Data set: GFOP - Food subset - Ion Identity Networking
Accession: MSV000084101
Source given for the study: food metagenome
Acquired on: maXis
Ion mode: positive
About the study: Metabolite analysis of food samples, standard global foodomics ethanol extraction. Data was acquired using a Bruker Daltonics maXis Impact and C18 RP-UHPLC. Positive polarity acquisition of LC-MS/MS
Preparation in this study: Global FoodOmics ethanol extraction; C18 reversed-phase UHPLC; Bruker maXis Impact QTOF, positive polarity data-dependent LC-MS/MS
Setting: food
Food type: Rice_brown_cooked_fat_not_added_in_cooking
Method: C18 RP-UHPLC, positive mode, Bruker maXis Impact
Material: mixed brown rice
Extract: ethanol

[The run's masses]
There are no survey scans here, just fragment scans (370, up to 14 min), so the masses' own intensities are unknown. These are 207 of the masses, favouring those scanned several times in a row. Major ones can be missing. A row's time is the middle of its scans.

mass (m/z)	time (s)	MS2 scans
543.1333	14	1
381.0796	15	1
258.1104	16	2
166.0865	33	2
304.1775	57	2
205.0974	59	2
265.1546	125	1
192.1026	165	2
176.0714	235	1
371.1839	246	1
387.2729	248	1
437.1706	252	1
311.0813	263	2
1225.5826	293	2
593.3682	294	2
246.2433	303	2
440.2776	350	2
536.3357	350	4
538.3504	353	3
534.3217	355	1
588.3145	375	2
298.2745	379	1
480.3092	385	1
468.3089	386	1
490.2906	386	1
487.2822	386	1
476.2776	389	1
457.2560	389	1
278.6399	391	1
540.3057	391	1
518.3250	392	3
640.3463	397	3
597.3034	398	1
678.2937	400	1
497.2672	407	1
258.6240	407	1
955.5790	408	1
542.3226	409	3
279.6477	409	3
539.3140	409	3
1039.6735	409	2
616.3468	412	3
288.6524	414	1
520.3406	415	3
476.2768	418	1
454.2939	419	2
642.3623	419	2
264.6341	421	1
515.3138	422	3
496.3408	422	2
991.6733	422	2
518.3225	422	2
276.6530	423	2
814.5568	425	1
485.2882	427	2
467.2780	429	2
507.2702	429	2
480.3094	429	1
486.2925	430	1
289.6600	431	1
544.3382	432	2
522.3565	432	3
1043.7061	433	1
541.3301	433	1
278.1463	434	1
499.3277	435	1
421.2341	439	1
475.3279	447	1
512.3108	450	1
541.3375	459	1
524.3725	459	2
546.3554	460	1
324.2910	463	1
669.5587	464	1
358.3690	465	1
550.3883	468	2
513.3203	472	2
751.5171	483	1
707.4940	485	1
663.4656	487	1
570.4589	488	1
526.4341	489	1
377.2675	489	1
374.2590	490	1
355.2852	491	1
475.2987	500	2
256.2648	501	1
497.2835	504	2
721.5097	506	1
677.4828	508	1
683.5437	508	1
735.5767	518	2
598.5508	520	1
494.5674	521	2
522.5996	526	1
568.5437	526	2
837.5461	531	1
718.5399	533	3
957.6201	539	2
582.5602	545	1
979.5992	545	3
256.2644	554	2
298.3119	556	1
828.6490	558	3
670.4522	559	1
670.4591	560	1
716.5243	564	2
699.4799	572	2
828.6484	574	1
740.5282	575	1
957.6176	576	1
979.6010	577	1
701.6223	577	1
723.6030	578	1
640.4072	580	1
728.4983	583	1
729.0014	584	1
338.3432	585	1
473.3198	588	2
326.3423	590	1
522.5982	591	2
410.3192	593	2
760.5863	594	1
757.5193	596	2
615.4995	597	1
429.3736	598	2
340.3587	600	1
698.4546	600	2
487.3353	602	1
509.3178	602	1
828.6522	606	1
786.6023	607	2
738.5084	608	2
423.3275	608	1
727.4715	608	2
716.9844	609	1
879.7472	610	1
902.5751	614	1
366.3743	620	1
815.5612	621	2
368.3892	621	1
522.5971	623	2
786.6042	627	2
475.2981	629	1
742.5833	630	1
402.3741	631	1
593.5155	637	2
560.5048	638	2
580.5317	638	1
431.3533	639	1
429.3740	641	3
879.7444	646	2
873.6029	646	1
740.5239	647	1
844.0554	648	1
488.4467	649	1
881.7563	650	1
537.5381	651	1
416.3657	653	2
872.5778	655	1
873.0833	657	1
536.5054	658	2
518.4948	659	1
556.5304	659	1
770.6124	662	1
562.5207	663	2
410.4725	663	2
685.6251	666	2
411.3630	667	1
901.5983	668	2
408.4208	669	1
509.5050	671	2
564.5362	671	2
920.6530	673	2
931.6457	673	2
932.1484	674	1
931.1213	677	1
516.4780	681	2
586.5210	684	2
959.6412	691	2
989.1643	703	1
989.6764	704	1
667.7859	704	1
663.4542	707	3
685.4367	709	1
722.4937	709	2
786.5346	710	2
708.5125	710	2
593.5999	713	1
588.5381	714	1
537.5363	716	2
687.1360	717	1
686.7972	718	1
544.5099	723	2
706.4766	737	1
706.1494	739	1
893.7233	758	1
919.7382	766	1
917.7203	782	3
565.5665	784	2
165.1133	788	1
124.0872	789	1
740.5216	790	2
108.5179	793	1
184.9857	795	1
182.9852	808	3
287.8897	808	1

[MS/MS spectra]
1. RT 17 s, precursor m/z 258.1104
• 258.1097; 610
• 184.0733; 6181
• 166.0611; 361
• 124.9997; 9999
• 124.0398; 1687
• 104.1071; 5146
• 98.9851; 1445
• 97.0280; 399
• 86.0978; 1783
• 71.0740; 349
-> Putatively Glycero-3-phosphocholine (C8H20NO6P, [M+H]+): C[N+](C)(C)CCOP(=O)([O-])OCC(O)CO.
Peak assignments:
258.1097 = C8H21NO6P+ precursor
184.0733 = C5H15NO4P+ phosphocholine head group
124.9997 = C2H6O4P+
104.1071 = C5H14NO+ choline
98.9851 = H4O4P+

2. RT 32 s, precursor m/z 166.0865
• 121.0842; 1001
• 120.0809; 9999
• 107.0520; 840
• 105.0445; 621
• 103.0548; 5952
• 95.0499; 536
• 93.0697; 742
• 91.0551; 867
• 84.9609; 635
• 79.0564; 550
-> [M+H]+ of Phenylalanine (C9H11NO2); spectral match. NC(Cc1ccccc1)C(=O)O.
Peak assignments:
120.0809 = C8H10N+ phenylalanine immonium
103.0548 = C8H7+
95.0499 = C6H7O+
93.0697 = C7H9+
91.0551 = C7H7+ benzyl/tropylium

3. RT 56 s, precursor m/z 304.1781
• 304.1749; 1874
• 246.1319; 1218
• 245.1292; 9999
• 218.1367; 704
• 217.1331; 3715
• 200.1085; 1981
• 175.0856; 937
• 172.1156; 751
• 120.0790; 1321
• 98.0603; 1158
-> [M+H]+ of C15H21N5O2; probably N=C(N)NCCCC1NC(=O)C(Cc2ccccc2)NC1=O or a near isomer.
Peak assignments:
304.1749 = C15H22N5O2+ precursor
245.1292 = C14H17N2O2+
200.1085 = C13H14NO+
98.0603 = C5H8NO+

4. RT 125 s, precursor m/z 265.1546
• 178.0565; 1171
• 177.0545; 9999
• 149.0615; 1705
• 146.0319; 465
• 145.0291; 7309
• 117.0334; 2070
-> Putatively Feruloylputrescine (C14H20N2O3, [M+H]+): COc1cc(C=CC(=O)NCCCCN)ccc1O.
Peak assignments:
177.0545 = C10H9O3+ feruloyl acylium
145.0291 = C9H5O2+
117.0334 = C8H5O+

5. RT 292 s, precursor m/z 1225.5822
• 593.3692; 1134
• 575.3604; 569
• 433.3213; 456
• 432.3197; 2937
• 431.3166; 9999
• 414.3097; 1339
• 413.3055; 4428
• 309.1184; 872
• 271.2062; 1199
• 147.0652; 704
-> C57H92O28, [M+H]+, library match (level 2). SMILES CC1OC(OC2C(CO)OC(OC3CCC4(C)C(=CCC5C4CCC4(C)C5CC5OC6(CCC(C)(COC7OC(CO)C(O)C(O)C7O)O6)C(C)C54)C3)C(OC3OC(CO)C(O)C(OC4OC(CO)C(O)C(O)C4O)C3O)C2O)C(O)C(O)C1O Regioisomers cannot be ruled out by MS2.
Peak assignments:
431.3166 = C27H43O4+
413.3055 = C27H41O3+
309.1184 = C12H21O9+
271.2062 = C19H27O+
147.0652 = C6H11O4+

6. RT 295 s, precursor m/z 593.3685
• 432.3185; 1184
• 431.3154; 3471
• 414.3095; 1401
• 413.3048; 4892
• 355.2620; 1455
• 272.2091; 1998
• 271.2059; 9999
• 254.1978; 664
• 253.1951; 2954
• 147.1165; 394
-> [M+H]+ of C33H52O9; a weak lead is CC1C2C(CC3C4CC=C5CC(O)CCC5(C)C4CCC32C)OC12CCC(C)(COC1OC(CO)C(O)C(O)C1O)O2 or something close to it.
Peak assignments:
431.3154 = C27H43O4+
413.3048 = C27H41O3+
271.2059 = C19H27O+
253.1951 = C19H25+

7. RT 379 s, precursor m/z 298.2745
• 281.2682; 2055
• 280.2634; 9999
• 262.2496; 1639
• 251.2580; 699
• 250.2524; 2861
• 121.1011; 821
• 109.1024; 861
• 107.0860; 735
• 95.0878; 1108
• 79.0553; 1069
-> A weak lead: SPB 18:2;O2, C18H35NO2, [M+H]+.
Peak assignments:
280.2634 = C18H34NO+
250.2524 = C17H32N+
121.1011 = C9H13+
109.1024 = C8H13+
107.0860 = C8H11+
79.0553 = C6H7+

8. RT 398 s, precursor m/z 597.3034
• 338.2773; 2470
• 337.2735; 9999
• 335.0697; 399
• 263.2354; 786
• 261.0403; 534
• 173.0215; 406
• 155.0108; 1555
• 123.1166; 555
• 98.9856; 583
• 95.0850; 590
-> A weak lead: LPI 18:2, C27H49O12P, [M+H]+.
Peak assignments:
337.2735 = C21H37O3+
261.0403 = C13H9O6+
173.0215 = C3H10O6P+
155.0108 = C3H8O5P+
123.1166 = C9H15+
95.0850 = C7H11+

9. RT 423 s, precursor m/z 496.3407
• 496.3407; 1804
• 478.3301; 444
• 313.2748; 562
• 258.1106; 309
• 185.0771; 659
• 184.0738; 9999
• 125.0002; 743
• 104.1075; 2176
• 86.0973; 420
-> LPC 16:0, C24H50NO7P, [M+H]+; lysophosphatidylcholine by its class-specific fragments. The spectrum gives chain length, not branching or attachment site.
Peak assignments:
496.3407 = C24H51NO7P+ precursor
478.3301 = C24H49NO6P+
313.2748 = C19H37O3+
184.0738 = C5H15NO4P+
125.0002 = C2H6O4P+
104.1075 = C5H14NO+
86.0973 = C5H12N+

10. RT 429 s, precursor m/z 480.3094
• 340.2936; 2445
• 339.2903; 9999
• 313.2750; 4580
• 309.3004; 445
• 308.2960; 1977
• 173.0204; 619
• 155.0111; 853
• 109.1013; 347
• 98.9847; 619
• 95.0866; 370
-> Level 3: LPE 18:1 | C23H46NO7P | [M+H]+.
Peak assignments:
339.2903 = C21H39O3+
313.2750 = C19H37O3+
308.2960 = C20H38NO+
155.0111 = C3H8O5P+
98.9847 = H4O4P+

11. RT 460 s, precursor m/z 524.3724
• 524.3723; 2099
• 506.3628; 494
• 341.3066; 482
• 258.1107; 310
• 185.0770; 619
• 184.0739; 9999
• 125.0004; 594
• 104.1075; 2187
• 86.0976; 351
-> [M+H]+ of LPC 18:0, C26H54NO7P (rule-based lipid annotation).
Peak assignments:
524.3723 = C26H55NO7P+ precursor
506.3628 = C26H53NO6P+
341.3066 = C21H41O3+
184.0739 = C5H15NO4P+
125.0004 = C2H6O4P+
104.1075 = C5H14NO+

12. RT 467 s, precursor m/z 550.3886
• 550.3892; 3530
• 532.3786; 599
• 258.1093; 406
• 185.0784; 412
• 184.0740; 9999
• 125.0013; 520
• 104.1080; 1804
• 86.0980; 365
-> Lipid: LPC 20:1 (C28H56NO7P, [M+H]+).
Peak assignments:
550.3892 = C28H57NO7P+ precursor
532.3786 = C28H55NO6P+
184.0740 = C5H15NO4P+
104.1080 = C5H14NO+

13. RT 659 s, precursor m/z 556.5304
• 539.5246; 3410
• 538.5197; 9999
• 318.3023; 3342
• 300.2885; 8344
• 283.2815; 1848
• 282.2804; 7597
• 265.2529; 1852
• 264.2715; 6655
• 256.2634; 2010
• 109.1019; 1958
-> Probably Cer 34:0;O3, C34H69NO4, as [M+H]+.
Peak assignments:
538.5197 = C34H68NO3+
318.3023 = C18H40NO3+
282.2804 = C18H36NO+
265.2529 = C18H33O+
256.2634 = C16H34NO+
109.1019 = C8H13+

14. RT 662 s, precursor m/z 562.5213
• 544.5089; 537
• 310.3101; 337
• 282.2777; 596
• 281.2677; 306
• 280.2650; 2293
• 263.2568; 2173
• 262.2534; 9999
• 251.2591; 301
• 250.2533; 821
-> Probably Cer 36:3;O2, C36H67NO3, as [M+H]+.
Peak assignments:
544.5089 = C36H66NO2+
280.2650 = C18H34NO+
262.2534 = C18H32N+
250.2533 = C17H32N+

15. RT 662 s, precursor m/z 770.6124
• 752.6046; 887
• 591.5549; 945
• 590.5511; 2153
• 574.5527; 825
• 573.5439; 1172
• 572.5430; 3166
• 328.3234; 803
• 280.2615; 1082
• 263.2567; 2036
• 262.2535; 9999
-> Lipid HexCer 38:2;O3 (C44H83NO9, [M+H]+); chains and positions are not fixed.
Peak assignments:
752.6046 = C44H82NO8+
590.5511 = C38H72NO3+
572.5430 = C38H70NO2+
328.3234 = C20H42NO2+
262.2535 = C18H32N+

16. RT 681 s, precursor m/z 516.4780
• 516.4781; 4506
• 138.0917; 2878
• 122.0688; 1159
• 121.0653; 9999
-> [M+H]+ of C34H61NO2; a weak lead is N-[2-(4-hydroxyphenyl)ethyl]hexacosanamide, CCCCCCCCCCCCCCCCCCCCCCCCCC(=O)NCCc1ccc(O)cc1 or something close to it. Class: Phenols.
Peak assignments:
516.4781 = C34H62NO2+ precursor
138.0917 = C8H12NO+
121.0653 = C8H9O+

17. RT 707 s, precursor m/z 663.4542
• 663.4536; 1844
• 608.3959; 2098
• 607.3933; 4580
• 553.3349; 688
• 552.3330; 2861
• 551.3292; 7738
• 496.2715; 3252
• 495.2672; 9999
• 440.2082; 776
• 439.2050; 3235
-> Putatively Tris(2,4-di-tert-butylphenyl)phosphate (C42H63O4P, [M+H]+): CC(C)(C)c1ccc(OP(=O)(Oc2ccc(C(C)(C)C)cc2C(C)(C)C)Oc2ccc(C(C)(C)C)cc2C(C)(C)C)c(C(C)(C)C)c1.
Peak assignments:
663.4536 = C42H64O4P+ precursor
607.3933 = C38H56O4P+
551.3292 = C34H48O4P+
495.2672 = C30H40O4P+
439.2050 = C26H32O4P+

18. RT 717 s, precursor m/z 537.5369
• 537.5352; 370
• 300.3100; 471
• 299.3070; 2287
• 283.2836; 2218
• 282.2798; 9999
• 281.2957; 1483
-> [M+H]+ of C34H68N2O2; a weak lead is N-[2-(hexadecanoylamino)ethyl]hexadecanamide, CCCCCCCCCCCCCCCC(=O)NCCNC(=O)CCCCCCCCCCCCCCC or something close to it.
Peak assignments:
537.5352 = C34H69N2O2+ precursor
299.3070 = C18H39N2O+
282.2798 = C18H36NO+
281.2957 = C18H37N2+

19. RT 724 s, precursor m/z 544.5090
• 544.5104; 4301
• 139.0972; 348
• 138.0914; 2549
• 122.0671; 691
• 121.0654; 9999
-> [M+H]+ of C36H65NO2; a weak lead is N-[2-(4-hydroxyphenyl)ethyl]octacosanamide, CCCCCCCCCCCCCCCCCCCCCCCCCCCC(=O)NCCc1ccc(O)cc1 or something close to it. Class: Phenols.
Peak assignments:
544.5104 = C36H66NO2+ precursor
138.0914 = C8H12NO+
121.0654 = C8H9O+

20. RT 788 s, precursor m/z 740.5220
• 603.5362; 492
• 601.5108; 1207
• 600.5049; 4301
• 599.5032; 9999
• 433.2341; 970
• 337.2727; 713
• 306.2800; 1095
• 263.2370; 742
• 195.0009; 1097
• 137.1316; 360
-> Lipid: PE 36:4 (C41H74NO8P, [M+H]+).
Peak assignments:
603.5362 = C39H71O4+
599.5032 = C39H67O4+
433.2341 = C21H38O7P+
306.2800 = C20H36NO+
263.2370 = C18H31O+

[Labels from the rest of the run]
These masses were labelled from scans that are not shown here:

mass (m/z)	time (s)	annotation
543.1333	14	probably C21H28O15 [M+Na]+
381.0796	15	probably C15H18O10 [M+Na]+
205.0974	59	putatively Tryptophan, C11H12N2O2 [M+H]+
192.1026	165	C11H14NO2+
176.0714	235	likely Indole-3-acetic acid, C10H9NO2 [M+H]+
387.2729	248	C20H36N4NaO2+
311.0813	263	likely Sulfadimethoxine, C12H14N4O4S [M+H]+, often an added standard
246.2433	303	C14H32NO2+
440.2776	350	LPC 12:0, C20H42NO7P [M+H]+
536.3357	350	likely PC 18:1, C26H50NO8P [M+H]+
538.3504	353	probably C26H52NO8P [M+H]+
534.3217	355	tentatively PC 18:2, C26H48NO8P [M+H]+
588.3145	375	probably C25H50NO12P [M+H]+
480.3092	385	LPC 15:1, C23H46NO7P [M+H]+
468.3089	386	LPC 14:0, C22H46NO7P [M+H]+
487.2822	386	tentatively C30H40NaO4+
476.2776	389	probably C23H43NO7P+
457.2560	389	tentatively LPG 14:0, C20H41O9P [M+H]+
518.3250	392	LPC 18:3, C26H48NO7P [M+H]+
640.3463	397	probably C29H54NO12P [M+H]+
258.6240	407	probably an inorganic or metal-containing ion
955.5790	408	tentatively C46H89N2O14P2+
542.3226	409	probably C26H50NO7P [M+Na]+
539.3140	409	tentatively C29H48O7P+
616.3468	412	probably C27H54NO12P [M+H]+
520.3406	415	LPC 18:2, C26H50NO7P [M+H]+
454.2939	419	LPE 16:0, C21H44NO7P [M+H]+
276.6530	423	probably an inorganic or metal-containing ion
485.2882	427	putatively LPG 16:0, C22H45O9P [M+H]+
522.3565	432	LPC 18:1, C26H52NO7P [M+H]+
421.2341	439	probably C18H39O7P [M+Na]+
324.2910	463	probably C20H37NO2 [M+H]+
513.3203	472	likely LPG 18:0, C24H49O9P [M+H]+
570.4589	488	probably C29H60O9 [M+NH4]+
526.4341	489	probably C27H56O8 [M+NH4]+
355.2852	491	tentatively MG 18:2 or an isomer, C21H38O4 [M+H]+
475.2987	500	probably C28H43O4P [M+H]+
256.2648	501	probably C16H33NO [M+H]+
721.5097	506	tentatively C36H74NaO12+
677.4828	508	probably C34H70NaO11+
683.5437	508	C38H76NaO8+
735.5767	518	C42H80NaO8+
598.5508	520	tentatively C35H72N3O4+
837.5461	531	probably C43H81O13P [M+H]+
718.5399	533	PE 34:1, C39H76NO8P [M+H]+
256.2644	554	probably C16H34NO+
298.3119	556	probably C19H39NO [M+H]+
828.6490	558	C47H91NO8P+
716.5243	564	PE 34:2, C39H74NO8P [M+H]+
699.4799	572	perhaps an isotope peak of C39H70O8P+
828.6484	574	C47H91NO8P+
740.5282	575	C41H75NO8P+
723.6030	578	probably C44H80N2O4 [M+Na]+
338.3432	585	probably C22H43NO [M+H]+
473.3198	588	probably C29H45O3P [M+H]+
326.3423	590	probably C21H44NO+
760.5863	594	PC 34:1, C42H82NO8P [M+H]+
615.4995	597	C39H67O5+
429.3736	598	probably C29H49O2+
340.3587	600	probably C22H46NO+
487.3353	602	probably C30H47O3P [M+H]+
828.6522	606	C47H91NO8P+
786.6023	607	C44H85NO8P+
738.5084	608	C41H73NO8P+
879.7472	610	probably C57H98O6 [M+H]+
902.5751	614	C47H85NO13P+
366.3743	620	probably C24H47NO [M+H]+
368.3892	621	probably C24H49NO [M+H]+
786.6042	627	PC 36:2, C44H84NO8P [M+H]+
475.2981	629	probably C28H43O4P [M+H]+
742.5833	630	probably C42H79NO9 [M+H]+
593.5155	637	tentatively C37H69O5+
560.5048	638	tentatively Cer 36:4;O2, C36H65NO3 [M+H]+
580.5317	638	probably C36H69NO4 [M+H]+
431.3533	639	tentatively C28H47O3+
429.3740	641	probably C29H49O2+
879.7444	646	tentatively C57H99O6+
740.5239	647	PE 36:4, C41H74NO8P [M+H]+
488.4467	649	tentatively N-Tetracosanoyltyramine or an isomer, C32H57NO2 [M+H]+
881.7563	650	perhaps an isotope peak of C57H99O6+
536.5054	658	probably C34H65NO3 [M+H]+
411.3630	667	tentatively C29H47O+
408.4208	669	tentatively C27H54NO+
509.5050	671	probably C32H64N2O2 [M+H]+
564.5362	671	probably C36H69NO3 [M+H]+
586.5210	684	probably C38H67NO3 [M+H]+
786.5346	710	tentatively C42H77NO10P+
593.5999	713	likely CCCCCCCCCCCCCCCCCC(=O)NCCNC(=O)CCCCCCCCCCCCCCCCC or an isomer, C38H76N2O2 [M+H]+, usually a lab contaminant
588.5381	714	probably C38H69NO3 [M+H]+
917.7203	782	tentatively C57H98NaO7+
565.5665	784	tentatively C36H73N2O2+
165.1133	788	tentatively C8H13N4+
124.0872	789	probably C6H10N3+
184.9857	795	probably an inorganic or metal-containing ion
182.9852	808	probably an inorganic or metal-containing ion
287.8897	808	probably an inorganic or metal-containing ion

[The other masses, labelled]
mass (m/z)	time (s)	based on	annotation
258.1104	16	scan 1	putatively Glycero-3-phosphocholine, C8H20NO6P [M+H]+
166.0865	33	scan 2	putatively Phenylalanine, C9H11NO2 [M+H]+
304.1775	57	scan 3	likely N=C(N)NCCCC1NC(=O)C(Cc2ccccc2)NC1=O or an isomer, C15H21N5O2 [M+H]+
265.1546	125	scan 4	putatively Feruloylputrescine, C14H20N2O3 [M+H]+
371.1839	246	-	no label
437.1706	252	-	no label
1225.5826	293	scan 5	putatively CC1OC(OC2C(CO)OC(OC3CCC4(C)C(=CCC5C4CCC4(C)C5CC5OC6(CCC(C)(COC7OC(CO)C(O)C(O)C7O)O6)C(C)C54)C3)C(OC3OC(CO)C(O)C(OC4OC(CO)C(O)C(O)C4O)C3O)C2O)C(O)C(O)C1O or an isomer, C57H92O28 [M+H]+
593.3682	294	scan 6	tentatively CC1C2C(CC3C4CC=C5CC(O)CCC5(C)C4CCC32C)OC12CCC(C)(COC1OC(CO)C(O)C(O)C1O)O2 or an isomer, C33H52O9 [M+H]+
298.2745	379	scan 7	tentatively SPB 18:2;O2, C18H35NO2 [M+H]+
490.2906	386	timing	probably [M+Na]+ of the molecule that gives 468.3089 (LPC 14:0)
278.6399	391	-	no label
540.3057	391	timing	probably [M+Na]+ of the molecule that gives 518.3250 (LPC 18:3)
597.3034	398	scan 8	tentatively LPI 18:2, C27H49O12P [M+H]+
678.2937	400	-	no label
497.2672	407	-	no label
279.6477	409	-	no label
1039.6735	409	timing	probably [2M+H]+ of the molecule that gives 542.3226 (C26H50NO7P)
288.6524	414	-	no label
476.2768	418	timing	probably [M+Na]+ of the molecule that gives 454.2939 (LPE 16:0)
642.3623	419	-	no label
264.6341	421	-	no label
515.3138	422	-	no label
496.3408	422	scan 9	LPC 16:0, C24H50NO7P [M+H]+
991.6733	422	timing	probably [2M+H]+ of the molecule that gives 496.3408 (LPC 16:0)
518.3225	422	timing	probably [M+Na]+ of the molecule that gives 496.3408 (LPC 16:0)
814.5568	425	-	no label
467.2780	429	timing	probably [M+H-H2O]+ of the molecule that gives 485.2882 (putatively LPG 16:0)
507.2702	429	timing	probably [M+Na]+ of the molecule that gives 485.2882 (putatively LPG 16:0)
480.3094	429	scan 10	LPE 18:1, C23H46NO7P [M+H]+
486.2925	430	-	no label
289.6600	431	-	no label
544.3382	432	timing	probably [M+Na]+ of the molecule that gives 522.3565 (LPC 18:1)
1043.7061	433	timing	probably [2M+H]+ of the molecule that gives 522.3565 (LPC 18:1)
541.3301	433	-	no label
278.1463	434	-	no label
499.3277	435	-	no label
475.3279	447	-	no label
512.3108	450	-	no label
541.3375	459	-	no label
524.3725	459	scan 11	LPC 18:0, C26H54NO7P [M+H]+
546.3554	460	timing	probably [M+Na]+ of the molecule that gives 524.3725 (LPC 18:0)
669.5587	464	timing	probably [2M+Na]+ of the molecule that gives 324.2910 (C20H37NO2)
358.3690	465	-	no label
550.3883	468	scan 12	LPC 20:1, C28H56NO7P [M+H]+
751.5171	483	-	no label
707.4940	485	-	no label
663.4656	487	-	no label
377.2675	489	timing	probably [M+Na]+ of the molecule that gives 355.2852 (tentatively MG 18:2 or an isomer)
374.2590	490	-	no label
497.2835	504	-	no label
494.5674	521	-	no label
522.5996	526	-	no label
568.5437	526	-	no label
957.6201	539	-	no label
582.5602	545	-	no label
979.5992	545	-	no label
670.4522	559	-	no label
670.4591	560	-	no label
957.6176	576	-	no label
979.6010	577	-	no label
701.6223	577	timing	probably [M+H]+ of the molecule that gives 723.6030 (C44H80N2O4)
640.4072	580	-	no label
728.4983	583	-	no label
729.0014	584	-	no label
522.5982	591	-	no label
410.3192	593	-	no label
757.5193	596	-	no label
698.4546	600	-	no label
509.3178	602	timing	probably [M+Na]+ of the molecule that gives 487.3353 (C30H47O3P)
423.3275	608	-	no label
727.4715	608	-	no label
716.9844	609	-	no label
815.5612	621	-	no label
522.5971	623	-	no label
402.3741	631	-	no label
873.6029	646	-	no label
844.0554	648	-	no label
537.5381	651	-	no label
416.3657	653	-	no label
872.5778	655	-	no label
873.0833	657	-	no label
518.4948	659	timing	probably [M+H-H2O]+ of the molecule that gives 536.5054 (C34H65NO3)
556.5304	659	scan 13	likely Cer 34:0;O3, C34H69NO4 [M+H]+
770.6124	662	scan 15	HexCer 38:2;O3, C44H83NO9 [M+H]+
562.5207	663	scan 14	likely Cer 36:3;O2, C36H67NO3 [M+H]+
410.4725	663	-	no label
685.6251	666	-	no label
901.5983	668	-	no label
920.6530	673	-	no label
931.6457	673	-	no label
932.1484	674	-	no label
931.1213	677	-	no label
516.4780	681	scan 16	tentatively N-[2-(4-hydroxyphenyl)ethyl]hexacosanamide or an isomer, C34H61NO2 [M+H]+
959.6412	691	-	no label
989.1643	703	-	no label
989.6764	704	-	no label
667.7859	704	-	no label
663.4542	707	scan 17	putatively Tris(2,4-di-tert-butylphenyl)phosphate, C42H63O4P [M+H]+, usually a lab contaminant
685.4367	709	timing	probably [M+Na]+ of the molecule that gives 663.4542 (putatively Tris(2,4-di-tert-butylphenyl)phosphate), usually a lab contaminant
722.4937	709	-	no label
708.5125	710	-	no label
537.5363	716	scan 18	tentatively N-[2-(hexadecanoylamino)ethyl]hexadecanamide or an isomer, C34H68N2O2 [M+H]+, usually a lab contaminant
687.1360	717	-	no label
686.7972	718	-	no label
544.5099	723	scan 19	tentatively N-[2-(4-hydroxyphenyl)ethyl]octacosanamide or an isomer, C36H65NO2 [M+H]+
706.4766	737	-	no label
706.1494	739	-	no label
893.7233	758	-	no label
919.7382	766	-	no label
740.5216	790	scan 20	PE 36:4, C41H74NO8P [M+H]+
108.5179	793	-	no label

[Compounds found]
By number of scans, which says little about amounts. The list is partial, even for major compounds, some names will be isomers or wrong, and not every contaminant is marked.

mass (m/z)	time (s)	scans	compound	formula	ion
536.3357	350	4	likely PC 18:1	C26H50NO8P	[M+H]+
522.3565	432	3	LPC 18:1	C26H52NO7P	[M+H]+
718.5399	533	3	PE 34:1	C39H76NO8P	[M+H]+
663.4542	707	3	putatively Tris(2,4-di-tert-butylphenyl)phosphate, usually a lab contaminant	C42H63O4P	[M+H]+
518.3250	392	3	LPC 18:3	C26H48NO7P	[M+H]+
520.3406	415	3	LPC 18:2	C26H50NO7P	[M+H]+
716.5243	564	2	PE 34:2	C39H74NO8P	[M+H]+
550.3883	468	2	LPC 20:1	C28H56NO7P	[M+H]+
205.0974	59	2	putatively Tryptophan	C11H12N2O2	[M+H]+
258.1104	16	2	putatively Glycero-3-phosphocholine	C8H20NO6P	[M+H]+
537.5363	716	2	tentatively N-[2-(hexadecanoylamino)ethyl]hexadecanamide or an isomer, usually a lab contaminant	C34H68N2O2	[M+H]+
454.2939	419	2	LPE 16:0	C21H44NO7P	[M+H]+
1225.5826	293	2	putatively CC1OC(OC2C(CO)OC(OC3CCC4(C)C(=CCC5C4CCC4(C)C5CC5OC6(CCC(C)(COC7OC(CO)C(O)C(O)C7O)O6)C(C)C54)C3)C(OC3OC(CO)C(O)C(OC4OC(CO)C(O)C(O)C4O)C3O)C2O)C(O)C(O)C1O or an isomer	C57H92O28	[M+H]+
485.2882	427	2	putatively LPG 16:0	C22H45O9P	[M+H]+
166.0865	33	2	putatively Phenylalanine	C9H11NO2	[M+H]+
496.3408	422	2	LPC 16:0	C24H50NO7P	[M+H]+
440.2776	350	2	LPC 12:0	C20H42NO7P	[M+H]+
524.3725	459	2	LPC 18:0	C26H54NO7P	[M+H]+
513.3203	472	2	likely LPG 18:0	C24H49O9P	[M+H]+
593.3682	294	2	tentatively CC1C2C(CC3C4CC=C5CC(O)CCC5(C)C4CCC32C)OC12CCC(C)(COC1OC(CO)C(O)C(O)C1O)O2 or an isomer	C33H52O9	[M+H]+
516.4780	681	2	tentatively N-[2-(4-hydroxyphenyl)ethyl]hexacosanamide or an isomer	C34H61NO2	[M+H]+
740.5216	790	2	PE 36:4	C41H74NO8P	[M+H]+
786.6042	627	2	PC 36:2	C44H84NO8P	[M+H]+
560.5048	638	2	tentatively Cer 36:4;O2	C36H65NO3	[M+H]+
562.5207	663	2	likely Cer 36:3;O2	C36H67NO3	[M+H]+
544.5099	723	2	tentatively N-[2-(4-hydroxyphenyl)ethyl]octacosanamide or an isomer	C36H65NO2	[M+H]+
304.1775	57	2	likely N=C(N)NCCCC1NC(=O)C(Cc2ccccc2)NC1=O or an isomer	C15H21N5O2	[M+H]+
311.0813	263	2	likely Sulfadimethoxine, often an added standard	C12H14N4O4S	[M+H]+
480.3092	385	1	LPC 15:1	C23H46NO7P	[M+H]+
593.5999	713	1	likely CCCCCCCCCCCCCCCCCC(=O)NCCNC(=O)CCCCCCCCCCCCCCCCC or an isomer, usually a lab contaminant	C38H76N2O2	[M+H]+
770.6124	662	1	HexCer 38:2;O3	C44H83NO9	[M+H]+
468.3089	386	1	LPC 14:0	C22H46NO7P	[M+H]+
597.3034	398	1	tentatively LPI 18:2	C27H49O12P	[M+H]+
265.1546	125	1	putatively Feruloylputrescine	C14H20N2O3	[M+H]+
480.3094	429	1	LPE 18:1	C23H46NO7P	[M+H]+
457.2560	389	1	tentatively LPG 14:0	C20H41O9P	[M+H]+
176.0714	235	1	likely Indole-3-acetic acid	C10H9NO2	[M+H]+
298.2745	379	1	tentatively SPB 18:2;O2	C18H35NO2	[M+H]+
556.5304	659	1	likely Cer 34:0;O3	C34H69NO4	[M+H]+
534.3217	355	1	tentatively PC 18:2	C26H48NO8P	[M+H]+
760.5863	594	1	PC 34:1	C42H82NO8P	[M+H]+
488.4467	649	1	tentatively N-Tetracosanoyltyramine or an isomer	C32H57NO2	[M+H]+
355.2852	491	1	tentatively MG 18:2 or an isomer	C21H38O4	[M+H]+